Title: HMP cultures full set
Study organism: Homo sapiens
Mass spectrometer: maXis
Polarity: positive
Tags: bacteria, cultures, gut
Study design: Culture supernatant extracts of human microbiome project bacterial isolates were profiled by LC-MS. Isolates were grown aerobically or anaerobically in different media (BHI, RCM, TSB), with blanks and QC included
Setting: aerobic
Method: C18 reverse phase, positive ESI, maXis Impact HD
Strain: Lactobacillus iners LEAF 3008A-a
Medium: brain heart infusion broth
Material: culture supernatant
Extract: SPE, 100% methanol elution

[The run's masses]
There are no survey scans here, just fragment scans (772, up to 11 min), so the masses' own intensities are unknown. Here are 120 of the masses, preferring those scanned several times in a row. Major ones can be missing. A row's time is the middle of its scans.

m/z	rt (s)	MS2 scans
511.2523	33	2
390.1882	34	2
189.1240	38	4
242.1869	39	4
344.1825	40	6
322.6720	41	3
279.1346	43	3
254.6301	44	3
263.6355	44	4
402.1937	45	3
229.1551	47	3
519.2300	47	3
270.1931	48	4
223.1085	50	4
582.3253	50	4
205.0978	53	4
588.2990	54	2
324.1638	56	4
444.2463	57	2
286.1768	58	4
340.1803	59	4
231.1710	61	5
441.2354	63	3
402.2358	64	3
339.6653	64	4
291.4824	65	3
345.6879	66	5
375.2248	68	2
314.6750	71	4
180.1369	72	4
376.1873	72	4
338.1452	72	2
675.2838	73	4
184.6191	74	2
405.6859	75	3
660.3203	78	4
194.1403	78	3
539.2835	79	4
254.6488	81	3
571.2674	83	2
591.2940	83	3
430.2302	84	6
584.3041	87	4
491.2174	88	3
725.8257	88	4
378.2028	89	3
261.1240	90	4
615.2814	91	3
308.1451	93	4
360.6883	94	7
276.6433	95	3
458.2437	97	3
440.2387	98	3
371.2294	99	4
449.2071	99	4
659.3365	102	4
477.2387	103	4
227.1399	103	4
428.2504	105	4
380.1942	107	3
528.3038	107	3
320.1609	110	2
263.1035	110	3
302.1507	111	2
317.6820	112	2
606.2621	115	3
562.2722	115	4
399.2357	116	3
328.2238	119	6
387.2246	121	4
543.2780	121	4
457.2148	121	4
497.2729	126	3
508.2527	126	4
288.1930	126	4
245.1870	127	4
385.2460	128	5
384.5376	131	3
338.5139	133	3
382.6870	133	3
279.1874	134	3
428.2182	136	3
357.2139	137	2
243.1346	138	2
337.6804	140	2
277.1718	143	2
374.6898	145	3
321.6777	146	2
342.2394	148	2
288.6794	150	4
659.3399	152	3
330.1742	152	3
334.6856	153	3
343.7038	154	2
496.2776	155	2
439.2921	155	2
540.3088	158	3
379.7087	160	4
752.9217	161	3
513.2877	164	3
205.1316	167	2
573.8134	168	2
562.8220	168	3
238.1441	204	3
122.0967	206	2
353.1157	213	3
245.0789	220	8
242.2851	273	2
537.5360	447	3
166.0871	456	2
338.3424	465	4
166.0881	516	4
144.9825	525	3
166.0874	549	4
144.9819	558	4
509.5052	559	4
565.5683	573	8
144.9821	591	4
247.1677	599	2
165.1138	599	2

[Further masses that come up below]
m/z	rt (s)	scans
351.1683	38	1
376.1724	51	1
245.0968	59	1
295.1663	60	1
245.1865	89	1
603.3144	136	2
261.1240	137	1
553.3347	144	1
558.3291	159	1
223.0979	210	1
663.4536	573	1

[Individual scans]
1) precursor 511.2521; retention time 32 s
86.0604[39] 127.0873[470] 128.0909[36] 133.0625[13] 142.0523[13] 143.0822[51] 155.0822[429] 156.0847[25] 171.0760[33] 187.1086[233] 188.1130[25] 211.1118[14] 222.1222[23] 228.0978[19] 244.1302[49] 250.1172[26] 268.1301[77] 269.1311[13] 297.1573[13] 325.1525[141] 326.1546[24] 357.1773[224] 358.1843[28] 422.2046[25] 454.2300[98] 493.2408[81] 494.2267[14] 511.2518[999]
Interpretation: [M+H]+ of C22H34N6O8; a weak lead is CC(NC(=O)C1CCCN1C(=O)CNC(=O)C1CC(O)CN1C(=O)C1CCCN1C(=O)CN)C(=O)O or something close to it.
Fragment ions:
511.2518: precursor
493.2408: C22H33N6O7+ loss of H2O
454.2300: C20H32N5O7+ loss of C2H3NO
325.1525: C19H21N2O3+
250.1172: C12H16N3O3+
222.1222: C11H16N3O2+
187.1086: C8H15N2O3+
171.0760: C7H11N2O3+
155.0822: C7H11N2O2+
143.0822: C6H11N2O2+
127.0873: C6H11N2O+
86.0604: C4H8NO+

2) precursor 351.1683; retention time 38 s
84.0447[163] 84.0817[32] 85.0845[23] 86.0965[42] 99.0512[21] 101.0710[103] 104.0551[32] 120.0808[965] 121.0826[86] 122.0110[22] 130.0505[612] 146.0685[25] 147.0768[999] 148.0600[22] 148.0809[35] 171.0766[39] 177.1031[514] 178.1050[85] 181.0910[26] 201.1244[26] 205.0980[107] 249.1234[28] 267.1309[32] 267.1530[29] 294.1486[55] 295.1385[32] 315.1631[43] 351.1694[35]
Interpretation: [M+H]+ of C16H22N4O5; a weak lead is Gly-Phe-Gln, NCC(=O)NC(Cc1ccccc1)C(=O)NC(CCC(N)=O)C(=O)O or something close to it. A better scan would help confirm this.
Fragment ions:
351.1694: precursor
205.0980: C11H13N2O2+
147.0768: C5H11N2O3+
130.0505: C5H8NO3+
120.0808: C8H10N+
101.0710: C4H9N2O+
86.0965: C5H12N+
84.0447: C4H6NO+

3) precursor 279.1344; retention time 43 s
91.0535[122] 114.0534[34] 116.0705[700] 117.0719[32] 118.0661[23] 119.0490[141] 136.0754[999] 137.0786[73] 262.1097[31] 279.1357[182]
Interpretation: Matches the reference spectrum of tyrosyl-proline. Formula C14H18N2O4, ion [M+H]+, structure NC(Cc1ccc(O)cc1)C(=O)N1CCCC1C(=O)O.
Fragment ions:
279.1357: precursor
136.0754: C8H10NO+ tyrosine immonium
119.0490: C8H7O+
116.0705: C5H10NO2+
114.0534: C5H8NO2+
91.0535: C7H7+ benzyl/tropylium

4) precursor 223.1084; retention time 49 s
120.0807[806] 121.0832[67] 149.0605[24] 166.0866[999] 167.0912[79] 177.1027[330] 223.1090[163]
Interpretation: Putatively Glycyl-L-phenylalanine (C11H14N2O3, [M+H]+): NCC(=O)NC(Cc1ccccc1)C(=O)O.
Fragment ions:
223.1090: precursor
177.1027: C10H13N2O+ loss of CH2O2
166.0866: C9H12NO2+ loss of C2H3NO
149.0605: C9H9O2+ loss of C2H6N2O
120.0807: C8H10N+ phenylalanine immonium

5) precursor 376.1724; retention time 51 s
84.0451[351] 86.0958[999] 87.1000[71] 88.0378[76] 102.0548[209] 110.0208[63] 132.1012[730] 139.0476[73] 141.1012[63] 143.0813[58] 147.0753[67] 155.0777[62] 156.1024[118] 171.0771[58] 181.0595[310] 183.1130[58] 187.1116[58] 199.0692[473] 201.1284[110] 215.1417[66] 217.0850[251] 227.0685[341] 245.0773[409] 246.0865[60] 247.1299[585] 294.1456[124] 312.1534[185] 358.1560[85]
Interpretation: [M+H]+ of C15H25N3O8; a weak lead is Glu-Asp-Ile, CCC(C)C(NC(=O)C(CC(=O)O)NC(=O)C(N)CCC(=O)O)C(=O)O or something close to it.
Fragment ions:
312.1534: C14H22N3O5+ loss of CH2O2 + H2O
294.1456: C14H20N3O4+
247.1299: C10H19N2O5+
246.0865: C12H12N3O3+
245.0773: C9H13N2O6+
227.0685: C14H11O3+
217.0850: C13H13O3+
187.1116: C13H15O+
183.1130: C9H15N2O2+
181.0595: C8H9N2O3+
171.0771: C7H11N2O3+
156.1024: C8H14NO2+
147.0753: C5H11N2O3+
143.0813: C6H11N2O2+
141.1012: C7H13N2O+
132.1012: C6H14NO2+
102.0548: C4H8NO2+
88.0378: C3H6NO2+
86.0958: C5H12N+
84.0451: C4H6NO+
Ranked candidates for C15H25N3O8 [M+H]+:
Glu-Asp-Ile, CCC(C)C(NC(=O)C(CC(=O)O)NC(=O)C(N)CCC(=O)O)C(=O)O, p=0.28
Glu-Asp-Leu, CC(C)CC(NC(=O)C(CC(=O)O)NC(=O)C(N)CCC(=O)O)C(=O)O, p=0.05
none of these, p=0.67

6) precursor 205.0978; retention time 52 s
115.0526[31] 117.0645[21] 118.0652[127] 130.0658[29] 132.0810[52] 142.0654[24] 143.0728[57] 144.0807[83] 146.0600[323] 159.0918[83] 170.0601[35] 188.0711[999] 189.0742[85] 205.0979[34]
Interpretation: Tryptophan, C11H12N2O2, [M+H]+, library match (level 2). SMILES NC(Cc1c[nH]c2ccccc12)C(=O)O The isomer O=C(O)CNCc1c[nH]c2ccccc12 fits about as well.
Fragment ions:
205.0979: precursor
188.0711: C11H10NO2+ loss of NH3
170.0601: C11H8NO+ loss of H2O + NH3
159.0918: C10H11N2+ loss of CH2O2
146.0600: C9H8NO+ loss of C2H5NO
144.0807: C10H10N+ loss of CH3NO2
142.0654: C10H8N+ loss of CH5NO2
132.0810: C9H10N+ loss of C2H3NO2
130.0658: C9H8N+ loss of C2H5NO2
118.0652: C8H8N+ loss of C3H5NO2
117.0645: C4H9N2O2+ loss of C7H4

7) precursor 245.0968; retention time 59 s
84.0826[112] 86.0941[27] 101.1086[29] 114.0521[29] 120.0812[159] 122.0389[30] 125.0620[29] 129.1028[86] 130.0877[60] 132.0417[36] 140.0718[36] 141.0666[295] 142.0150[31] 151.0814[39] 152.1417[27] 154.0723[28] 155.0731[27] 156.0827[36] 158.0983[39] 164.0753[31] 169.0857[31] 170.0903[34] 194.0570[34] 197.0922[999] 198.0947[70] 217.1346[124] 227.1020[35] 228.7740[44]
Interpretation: [M+H]+ of C10H16N2O3S; a weak lead is CSCCC1NC(=O)C2CC(O)CN2C1=O or something close to it. Likely class: Carboxylic acids and derivatives.
Fragment ions:
197.0922: C9H13N2O3+ loss of CH4S
141.0666: C6H9N2O2+
129.1028: C6H13N2O+
120.0812: C8H10N+

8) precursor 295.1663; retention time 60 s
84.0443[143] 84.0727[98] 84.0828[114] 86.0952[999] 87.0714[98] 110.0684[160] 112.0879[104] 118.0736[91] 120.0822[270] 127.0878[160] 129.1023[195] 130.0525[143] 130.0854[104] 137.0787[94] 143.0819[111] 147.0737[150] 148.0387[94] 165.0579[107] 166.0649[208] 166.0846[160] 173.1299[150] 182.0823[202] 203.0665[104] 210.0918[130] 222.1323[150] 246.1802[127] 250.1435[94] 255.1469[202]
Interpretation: [M+H]+ of C15H22N2O4; a weak lead is H-Leu-Tyr-OH, CC(C)CC(N)C(=O)NC(Cc1ccc(O)cc1)C(=O)O or something close to it. A better scan would help confirm this.
Fragment ions:
255.1469: C13H21NO4+•
250.1435: C14H20NO3+ loss of CH3NO
210.0918: C14H12NO+
182.0823: C12H10N2+•
166.0846: C9H12NO2+
166.0649: C12H8N+
165.0579: C12H7N+•
148.0387: C8H6NO2+
143.0819: C6H11N2O2+
130.0854: C6H12NO2+
130.0525: C8H6N2+•
129.1023: C6H13N2O+
86.0952: C5H12N+
84.0443: C4H6NO+
Ranked candidates for C15H22N2O4 [M+H]+:
H-Leu-Tyr-OH, CC(C)CC(N)C(=O)NC(Cc1ccc(O)cc1)C(=O)O, p=0.20
Ile-Tyr, CCC(C)C(N)C(=O)NC(Cc1ccc(O)cc1)C(=O)O, p=0.04
none of these, p=0.76

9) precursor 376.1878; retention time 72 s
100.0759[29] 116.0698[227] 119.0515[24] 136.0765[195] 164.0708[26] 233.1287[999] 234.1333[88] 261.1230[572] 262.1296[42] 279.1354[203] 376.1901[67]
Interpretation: Likely Pro-Tyr-Pro, O=C(NC(Cc1ccc(O)cc1)C(=O)N1CCCC1C(=O)O)C1CCCN1 or a close isomer (C19H25N3O5, [M+H]+).
Fragment ions:
279.1354: C17H17N3O+•
261.1230: C14H17N2O3+
233.1287: C13H17N2O2+
136.0765: C8H10NO+
116.0698: C5H10NO2+

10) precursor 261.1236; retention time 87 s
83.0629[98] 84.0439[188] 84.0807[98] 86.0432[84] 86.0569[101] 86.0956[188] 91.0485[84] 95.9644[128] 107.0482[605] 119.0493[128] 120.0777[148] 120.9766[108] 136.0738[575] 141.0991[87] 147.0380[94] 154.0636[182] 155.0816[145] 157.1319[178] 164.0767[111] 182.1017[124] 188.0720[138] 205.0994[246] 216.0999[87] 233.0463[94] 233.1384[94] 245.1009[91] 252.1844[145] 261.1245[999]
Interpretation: [M+H]+ of C14H16N2O3; a weak lead is cyclo(tyrosyl-prolyl), O=C1NC(Cc2ccc(O)cc2)C(=O)N2CCCC12 or something close to it.

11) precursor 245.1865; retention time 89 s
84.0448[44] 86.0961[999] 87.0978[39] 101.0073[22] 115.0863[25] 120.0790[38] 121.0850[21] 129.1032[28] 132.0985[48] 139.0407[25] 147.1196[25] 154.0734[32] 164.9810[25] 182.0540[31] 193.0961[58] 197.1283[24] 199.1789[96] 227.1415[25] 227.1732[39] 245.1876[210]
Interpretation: [M+H]+ of C12H24N2O3; a weak lead is Leucylleucine, CC(C)CC(N)C(=O)NC(CC(C)C)C(=O)O or something close to it.
Fragment ions:
245.1876: precursor
199.1789: C11H23N2O+ loss of CH2O2
86.0961: C5H12N+
84.0448: C4H6NO+
Ranked candidates for C12H24N2O3 [M+H]+:
Leucylleucine, CC(C)CC(N)C(=O)NC(CC(C)C)C(=O)O, p=0.50
H-Leu-Ile-OH, CCC(C)C(NC(=O)C(N)CC(C)C)C(=O)O, p=0.07
H-Ile-Leu-OH, CCC(C)C(N)C(=O)NC(CC(C)C)C(=O)O, p=0.04
none of these, p=0.39

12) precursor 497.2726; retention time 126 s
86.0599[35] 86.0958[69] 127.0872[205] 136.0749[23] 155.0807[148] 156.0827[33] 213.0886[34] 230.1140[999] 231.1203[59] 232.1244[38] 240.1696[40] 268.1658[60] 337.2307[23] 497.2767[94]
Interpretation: [M+H]+ of C22H36N6O7; a weak lead is CCC(C)C(NC(=O)C1CCCN1C(=O)CN)C(=O)N1CCCC1C(=O)NC(CC(N)=O)C(=O)O or something close to it.
Fragment ions:
268.1658: C13H22N3O3+
240.1696: C12H22N3O2+
230.1140: C9H16N3O4+
155.0807: C7H11N2O2+
127.0872: C6H11N2O+
86.0958: C5H12N+

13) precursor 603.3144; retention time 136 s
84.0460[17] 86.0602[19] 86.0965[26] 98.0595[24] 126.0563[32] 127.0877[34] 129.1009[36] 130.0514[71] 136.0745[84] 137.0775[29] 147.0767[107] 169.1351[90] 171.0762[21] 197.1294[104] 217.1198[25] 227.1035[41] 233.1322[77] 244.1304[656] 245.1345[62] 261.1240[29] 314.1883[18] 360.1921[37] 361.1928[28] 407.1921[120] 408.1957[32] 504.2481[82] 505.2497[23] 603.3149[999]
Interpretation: Likely CC(C)C(N)C(=O)N1CCCC1C(=O)NC(Cc1ccc(O)cc1)C(=O)N1CCCC1C(=O)NC(CCC(N)=O)C(=O)O or a close isomer (C29H42N6O8, [M+H]+). Likely class: Polypeptides.
Fragment ions:
603.3149: precursor
261.1240: C14H17N2O3+
233.1322: C18H17+
197.1294: C10H17N2O2+
147.0767: C5H11N2O3+
136.0745: C8H10NO+
130.0514: C8H6N2+•

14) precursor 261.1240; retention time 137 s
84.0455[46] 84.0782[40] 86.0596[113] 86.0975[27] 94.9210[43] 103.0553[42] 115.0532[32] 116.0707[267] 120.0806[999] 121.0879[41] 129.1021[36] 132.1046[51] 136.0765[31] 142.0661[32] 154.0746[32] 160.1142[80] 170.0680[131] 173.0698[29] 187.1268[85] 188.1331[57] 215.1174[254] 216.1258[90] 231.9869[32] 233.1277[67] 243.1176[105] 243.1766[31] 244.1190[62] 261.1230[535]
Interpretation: Tentatively cyclo(Phe-4-Hyp), O=C1C(Cc2ccccc2)N=C(O)C2CC(O)CN12 (C14H16N2O3, [M+H]+).
Fragment ions:
261.1230: precursor
233.1277: C13H17N2O2+ loss of CO
215.1174: C13H15N2O+ loss of CH2O2
170.0680: C7H10N2O3+•
120.0806: C8H10N+
116.0707: C5H10NO2+
86.0596: C4H8NO+
Ranked candidates for C14H16N2O3 [M+H]+:
cyclo(Phe-4-Hyp), O=C1C(Cc2ccccc2)N=C(O)C2CC(O)CN12, p=0.54
cyclo(-L-Phe-D-6-Hyp), O=C1C(Cc2ccccc2)N=C(O)C2(O)CCCN12, p=0.10
O=C1NC(Cc2ccccc2)C(=O)N2CCC(O)C12, p=0.06
3S-hydroxylcyclo(S-Pro-S-Phe), O=C1NC(Cc2ccccc2)C(=O)N2C(O)CCC12, p=0.04
none of these, p=0.26

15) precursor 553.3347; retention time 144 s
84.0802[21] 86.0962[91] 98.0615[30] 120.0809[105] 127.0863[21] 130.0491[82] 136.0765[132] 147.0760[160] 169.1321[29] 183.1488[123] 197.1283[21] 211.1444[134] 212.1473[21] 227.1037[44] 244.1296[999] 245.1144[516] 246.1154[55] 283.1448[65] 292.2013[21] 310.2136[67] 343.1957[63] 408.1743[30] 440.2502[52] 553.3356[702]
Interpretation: [M+H]+ of C26H44N6O7; a weak lead is CC(C)CC(N)C(=O)N1CCCC1C(=O)NC(C(=O)N1CCCC1C(=O)NC(CCC(N)=O)C(=O)O)C(C)C or something close to it.
Fragment ions:
553.3356: precursor
343.1957: C15H27N4O5+
283.1448: C17H19N2O2+
244.1296: C10H18N3O4+
211.1444: C11H19N2O2+
183.1488: C10H19N2O+
147.0760: C5H11N2O3+
136.0765: C8H10NO+
130.0491: C5H8NO3+
120.0809: C8H10N+
86.0962: C5H12N+

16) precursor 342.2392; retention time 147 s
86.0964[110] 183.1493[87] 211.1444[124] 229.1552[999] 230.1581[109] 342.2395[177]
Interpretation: Neutral formula C17H31N3O4 ([M+H]+); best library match diprotin A, SMILES CCC(C)C(N)C(=O)N1CCCC1C(=O)NC(C(=O)O)C(C)CC. A positional isomer or stereoisomer could give the same spectrum.
Fragment ions:
342.2395: precursor
229.1552: C11H21N2O3+
211.1444: C11H19N2O2+
183.1493: C10H19N2O+
86.0964: C5H12N+

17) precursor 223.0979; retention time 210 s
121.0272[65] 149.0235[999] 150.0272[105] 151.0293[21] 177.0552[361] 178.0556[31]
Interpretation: Diethyl phthalate, C12H14O4, [M+H]+, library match (level 2). SMILES CCOC(=O)c1ccccc1C(=O)OCC.
Fragment ions:
177.0552: C10H9O3+ loss of C2H6O
149.0235: C8H5O3+ loss of C4H10O

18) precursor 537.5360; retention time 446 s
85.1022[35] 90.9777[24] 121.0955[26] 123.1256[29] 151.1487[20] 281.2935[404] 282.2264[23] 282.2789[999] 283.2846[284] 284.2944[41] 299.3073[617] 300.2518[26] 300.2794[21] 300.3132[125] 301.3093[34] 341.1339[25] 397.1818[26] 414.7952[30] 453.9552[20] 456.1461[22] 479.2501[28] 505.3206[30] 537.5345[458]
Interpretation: [M+H]+ of C34H68N2O2; a weak lead is N-[2-(hexadecanoylamino)ethyl]hexadecanamide, CCCCCCCCCCCCCCCC(=O)NCCNC(=O)CCCCCCCCCCCCCCC or something close to it. Likely class: Fatty Acyls.
Fragment ions:
537.5345: precursor
284.2944: C18H38NO+
282.2789: C18H36NO+
281.2935: C18H37N2+

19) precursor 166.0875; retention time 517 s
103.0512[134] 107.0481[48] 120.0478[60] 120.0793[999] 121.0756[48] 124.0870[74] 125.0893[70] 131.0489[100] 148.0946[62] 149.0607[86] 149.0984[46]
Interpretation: Phenylalanine, C9H11NO2, [M+H]+, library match (level 2). SMILES NC(Cc1ccccc1)C(=O)O.
Fragment ions:
131.0489: C9H7O+ loss of H2O + NH3
120.0793: C8H10N+ loss of CH2O2
107.0481: C7H7O+ loss of C2H5NO

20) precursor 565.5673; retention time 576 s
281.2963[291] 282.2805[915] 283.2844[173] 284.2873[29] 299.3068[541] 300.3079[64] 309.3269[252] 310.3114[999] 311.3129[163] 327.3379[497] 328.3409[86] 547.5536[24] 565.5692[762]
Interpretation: Likely N-[2-(hexadecanoylamino)ethyl]octadecanamide, CCCCCCCCCCCCCCCCCC(=O)NCCNC(=O)CCCCCCCCCCCCCCC or a close isomer (C36H72N2O2, [M+H]+).
Fragment ions:
565.5692: precursor
327.3379: C20H43N2O+
310.3114: C20H40NO+
309.3269: C20H41N2+
299.3068: C18H39N2O+
282.2805: C18H36NO+
281.2963: C18H37N2+

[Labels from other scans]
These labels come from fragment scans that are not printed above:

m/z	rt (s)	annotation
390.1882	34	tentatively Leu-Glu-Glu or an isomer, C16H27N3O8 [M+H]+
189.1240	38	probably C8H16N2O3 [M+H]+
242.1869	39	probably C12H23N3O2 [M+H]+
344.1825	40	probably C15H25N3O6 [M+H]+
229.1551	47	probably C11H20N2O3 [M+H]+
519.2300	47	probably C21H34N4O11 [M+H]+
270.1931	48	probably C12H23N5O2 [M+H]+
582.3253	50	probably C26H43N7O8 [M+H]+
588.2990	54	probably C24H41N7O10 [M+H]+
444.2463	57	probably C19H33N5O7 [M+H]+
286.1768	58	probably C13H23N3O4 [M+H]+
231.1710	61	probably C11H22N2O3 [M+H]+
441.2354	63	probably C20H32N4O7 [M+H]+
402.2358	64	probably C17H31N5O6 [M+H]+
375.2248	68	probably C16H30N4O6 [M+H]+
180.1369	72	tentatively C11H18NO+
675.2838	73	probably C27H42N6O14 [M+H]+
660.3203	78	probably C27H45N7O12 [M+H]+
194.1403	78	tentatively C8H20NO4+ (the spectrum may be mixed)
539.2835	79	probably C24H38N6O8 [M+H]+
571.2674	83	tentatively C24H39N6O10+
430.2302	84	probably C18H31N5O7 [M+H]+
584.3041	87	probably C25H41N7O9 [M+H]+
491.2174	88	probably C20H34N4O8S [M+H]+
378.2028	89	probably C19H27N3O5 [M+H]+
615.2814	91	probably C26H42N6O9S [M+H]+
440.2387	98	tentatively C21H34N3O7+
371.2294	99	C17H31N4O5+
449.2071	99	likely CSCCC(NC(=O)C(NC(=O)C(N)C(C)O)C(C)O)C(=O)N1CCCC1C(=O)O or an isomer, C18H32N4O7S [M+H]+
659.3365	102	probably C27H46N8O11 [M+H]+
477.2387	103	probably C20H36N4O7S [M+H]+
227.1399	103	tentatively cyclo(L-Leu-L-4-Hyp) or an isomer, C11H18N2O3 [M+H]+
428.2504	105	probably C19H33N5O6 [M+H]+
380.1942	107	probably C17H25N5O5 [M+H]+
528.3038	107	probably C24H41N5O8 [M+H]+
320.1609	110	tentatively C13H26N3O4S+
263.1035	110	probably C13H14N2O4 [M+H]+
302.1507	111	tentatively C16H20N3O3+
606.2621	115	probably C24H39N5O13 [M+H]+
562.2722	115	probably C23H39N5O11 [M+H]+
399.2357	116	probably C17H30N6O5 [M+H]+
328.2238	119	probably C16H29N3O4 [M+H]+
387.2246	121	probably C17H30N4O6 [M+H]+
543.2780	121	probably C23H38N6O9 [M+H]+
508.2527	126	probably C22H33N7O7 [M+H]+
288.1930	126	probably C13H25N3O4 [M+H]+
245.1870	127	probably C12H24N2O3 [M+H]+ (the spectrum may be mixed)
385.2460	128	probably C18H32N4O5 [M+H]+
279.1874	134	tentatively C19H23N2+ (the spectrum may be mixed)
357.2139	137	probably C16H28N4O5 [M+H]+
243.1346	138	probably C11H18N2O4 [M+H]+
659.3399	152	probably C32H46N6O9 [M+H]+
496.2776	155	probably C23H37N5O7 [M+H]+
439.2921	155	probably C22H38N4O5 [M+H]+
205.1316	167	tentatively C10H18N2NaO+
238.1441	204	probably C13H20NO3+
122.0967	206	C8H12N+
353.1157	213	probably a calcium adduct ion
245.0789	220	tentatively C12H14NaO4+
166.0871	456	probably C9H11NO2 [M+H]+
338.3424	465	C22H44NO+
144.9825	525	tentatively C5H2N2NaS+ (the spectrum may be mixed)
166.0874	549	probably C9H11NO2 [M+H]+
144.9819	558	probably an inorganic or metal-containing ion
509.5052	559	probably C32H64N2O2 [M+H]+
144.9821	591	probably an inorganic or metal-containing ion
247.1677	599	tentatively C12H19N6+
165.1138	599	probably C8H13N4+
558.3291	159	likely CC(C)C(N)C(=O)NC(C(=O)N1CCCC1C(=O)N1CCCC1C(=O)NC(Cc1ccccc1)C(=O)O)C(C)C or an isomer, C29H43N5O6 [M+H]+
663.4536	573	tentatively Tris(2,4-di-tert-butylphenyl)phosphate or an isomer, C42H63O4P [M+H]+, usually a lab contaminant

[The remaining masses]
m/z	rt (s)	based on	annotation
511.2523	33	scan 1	tentatively CC(NC(=O)C1CCCN1C(=O)CNC(=O)C1CC(O)CN1C(=O)C1CCCN1C(=O)CN)C(=O)O or an isomer, C22H34N6O8 [M+H]+
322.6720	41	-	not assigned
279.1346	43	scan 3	putatively tyrosyl-proline, C14H18N2O4 [M+H]+
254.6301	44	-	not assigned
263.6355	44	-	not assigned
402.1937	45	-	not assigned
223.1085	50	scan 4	putatively Glycyl-L-phenylalanine, C11H14N2O3 [M+H]+
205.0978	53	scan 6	putatively Tryptophan or an isomer, C11H12N2O2 [M+H]+
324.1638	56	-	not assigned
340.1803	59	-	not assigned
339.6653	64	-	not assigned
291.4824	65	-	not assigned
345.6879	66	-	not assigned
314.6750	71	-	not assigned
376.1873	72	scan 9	likely Pro-Tyr-Pro or an isomer, C19H25N3O5 [M+H]+
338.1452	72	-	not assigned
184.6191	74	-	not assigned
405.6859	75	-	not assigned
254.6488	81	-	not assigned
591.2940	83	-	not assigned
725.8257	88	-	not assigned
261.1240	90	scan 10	tentatively cyclo(tyrosyl-prolyl) or an isomer, C14H16N2O3 [M+H]+
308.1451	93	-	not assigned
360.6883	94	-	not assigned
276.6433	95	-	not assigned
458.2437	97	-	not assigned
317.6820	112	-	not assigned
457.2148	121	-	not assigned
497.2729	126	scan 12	tentatively CCC(C)C(NC(=O)C1CCCN1C(=O)CN)C(=O)N1CCCC1C(=O)NC(CC(N)=O)C(=O)O or an isomer, C22H36N6O7 [M+H]+
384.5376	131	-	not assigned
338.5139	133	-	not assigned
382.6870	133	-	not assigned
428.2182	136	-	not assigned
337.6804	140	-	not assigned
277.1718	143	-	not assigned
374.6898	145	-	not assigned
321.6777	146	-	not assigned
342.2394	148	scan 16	putatively diprotin A or an isomer, C17H31N3O4 [M+H]+
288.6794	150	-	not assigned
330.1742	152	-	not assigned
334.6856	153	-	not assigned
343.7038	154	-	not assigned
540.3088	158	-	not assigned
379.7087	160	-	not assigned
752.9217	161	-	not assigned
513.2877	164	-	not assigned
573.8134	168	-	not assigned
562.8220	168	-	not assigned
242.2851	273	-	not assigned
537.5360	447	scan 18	tentatively N-[2-(hexadecanoylamino)ethyl]hexadecanamide or an isomer, C34H68N2O2 [M+H]+, usually a lab contaminant
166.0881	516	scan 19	putatively Phenylalanine, C9H11NO2 [M+H]+
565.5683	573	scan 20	likely N-[2-(hexadecanoylamino)ethyl]octadecanamide or an isomer, C36H72N2O2 [M+H]+, usually a lab contaminant
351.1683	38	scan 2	tentatively Gly-Phe-Gln or an isomer, C16H22N4O5 [M+H]+
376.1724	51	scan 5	tentatively Glu-Asp-Ile or an isomer, C15H25N3O8 [M+H]+
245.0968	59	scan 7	tentatively CSCCC1NC(=O)C2CC(O)CN2C1=O or an isomer, C10H16N2O3S [M+H]+
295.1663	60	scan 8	tentatively H-Leu-Tyr-OH or an isomer, C15H22N2O4 [M+H]+
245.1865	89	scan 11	tentatively Leucylleucine or an isomer, C12H24N2O3 [M+H]+
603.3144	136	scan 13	likely CC(C)C(N)C(=O)N1CCCC1C(=O)NC(Cc1ccc(O)cc1)C(=O)N1CCCC1C(=O)NC(CCC(N)=O)C(=O)O or an isomer, C29H42N6O8 [M+H]+
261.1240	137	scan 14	tentatively cyclo(Phe-4-Hyp), C14H16N2O3 [M+H]+
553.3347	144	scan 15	tentatively CC(C)CC(N)C(=O)N1CCCC1C(=O)NC(C(=O)N1CCCC1C(=O)NC(CCC(N)=O)C(=O)O)C(C)C or an isomer, C26H44N6O7 [M+H]+
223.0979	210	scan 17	putatively Diethyl phthalate, C12H14O4 [M+H]+, usually a lab contaminant

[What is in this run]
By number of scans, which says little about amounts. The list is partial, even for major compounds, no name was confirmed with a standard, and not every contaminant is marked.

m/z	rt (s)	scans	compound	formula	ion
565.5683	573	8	likely N-[2-(hexadecanoylamino)ethyl]octadecanamide or an isomer, usually a lab contaminant	C36H72N2O2	[M+H]+
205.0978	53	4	putatively Tryptophan or an isomer	C11H12N2O2	[M+H]+
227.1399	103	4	tentatively cyclo(L-Leu-L-4-Hyp) or an isomer	C11H18N2O3	[M+H]+
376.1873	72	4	likely Pro-Tyr-Pro or an isomer	C19H25N3O5	[M+H]+
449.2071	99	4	likely CSCCC(NC(=O)C(NC(=O)C(N)C(C)O)C(C)O)C(=O)N1CCCC1C(=O)O or an isomer	C18H32N4O7S	[M+H]+
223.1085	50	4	putatively Glycyl-L-phenylalanine	C11H14N2O3	[M+H]+
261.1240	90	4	tentatively cyclo(tyrosyl-prolyl) or an isomer	C14H16N2O3	[M+H]+
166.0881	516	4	putatively Phenylalanine	C9H11NO2	[M+H]+
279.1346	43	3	putatively tyrosyl-proline	C14H18N2O4	[M+H]+
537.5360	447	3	tentatively N-[2-(hexadecanoylamino)ethyl]hexadecanamide or an isomer, usually a lab contaminant	C34H68N2O2	[M+H]+
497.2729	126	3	tentatively CCC(C)C(NC(=O)C1CCCN1C(=O)CN)C(=O)N1CCCC1C(=O)NC(CC(N)=O)C(=O)O or an isomer	C22H36N6O7	[M+H]+
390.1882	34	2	tentatively Leu-Glu-Glu or an isomer	C16H27N3O8	[M+H]+
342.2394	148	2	putatively diprotin A or an isomer	C17H31N3O4	[M+H]+
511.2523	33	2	tentatively CC(NC(=O)C1CCCN1C(=O)CNC(=O)C1CC(O)CN1C(=O)C1CCCN1C(=O)CN)C(=O)O or an isomer	C22H34N6O8	[M+H]+
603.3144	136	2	likely CC(C)C(N)C(=O)N1CCCC1C(=O)NC(Cc1ccc(O)cc1)C(=O)N1CCCC1C(=O)NC(CCC(N)=O)C(=O)O or an isomer	C29H42N6O8	[M+H]+
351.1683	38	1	tentatively Gly-Phe-Gln or an isomer	C16H22N4O5	[M+H]+
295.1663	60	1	tentatively H-Leu-Tyr-OH or an isomer	C15H22N2O4	[M+H]+
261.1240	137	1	tentatively cyclo(Phe-4-Hyp)	C14H16N2O3	[M+H]+
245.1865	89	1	tentatively Leucylleucine or an isomer	C12H24N2O3	[M+H]+
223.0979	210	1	putatively Diethyl phthalate, usually a lab contaminant	C12H14O4	[M+H]+
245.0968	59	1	tentatively CSCCC1NC(=O)C2CC(O)CN2C1=O or an isomer	C10H16N2O3S	[M+H]+
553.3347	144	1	tentatively CC(C)CC(N)C(=O)N1CCCC1C(=O)NC(C(=O)N1CCCC1C(=O)NC(CCC(N)=O)C(=O)O)C(C)C or an isomer	C26H44N6O7	[M+H]+
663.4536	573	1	tentatively Tris(2,4-di-tert-butylphenyl)phosphate or an isomer, usually a lab contaminant	C42H63O4P	[M+H]+
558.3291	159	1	likely CC(C)C(N)C(=O)NC(C(=O)N1CCCC1C(=O)N1CCCC1C(=O)NC(Cc1ccccc1)C(=O)O)C(C)C or an isomer	C29H43N5O6	[M+H]+
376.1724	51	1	tentatively Glu-Asp-Ile or an isomer	C15H25N3O8	[M+H]+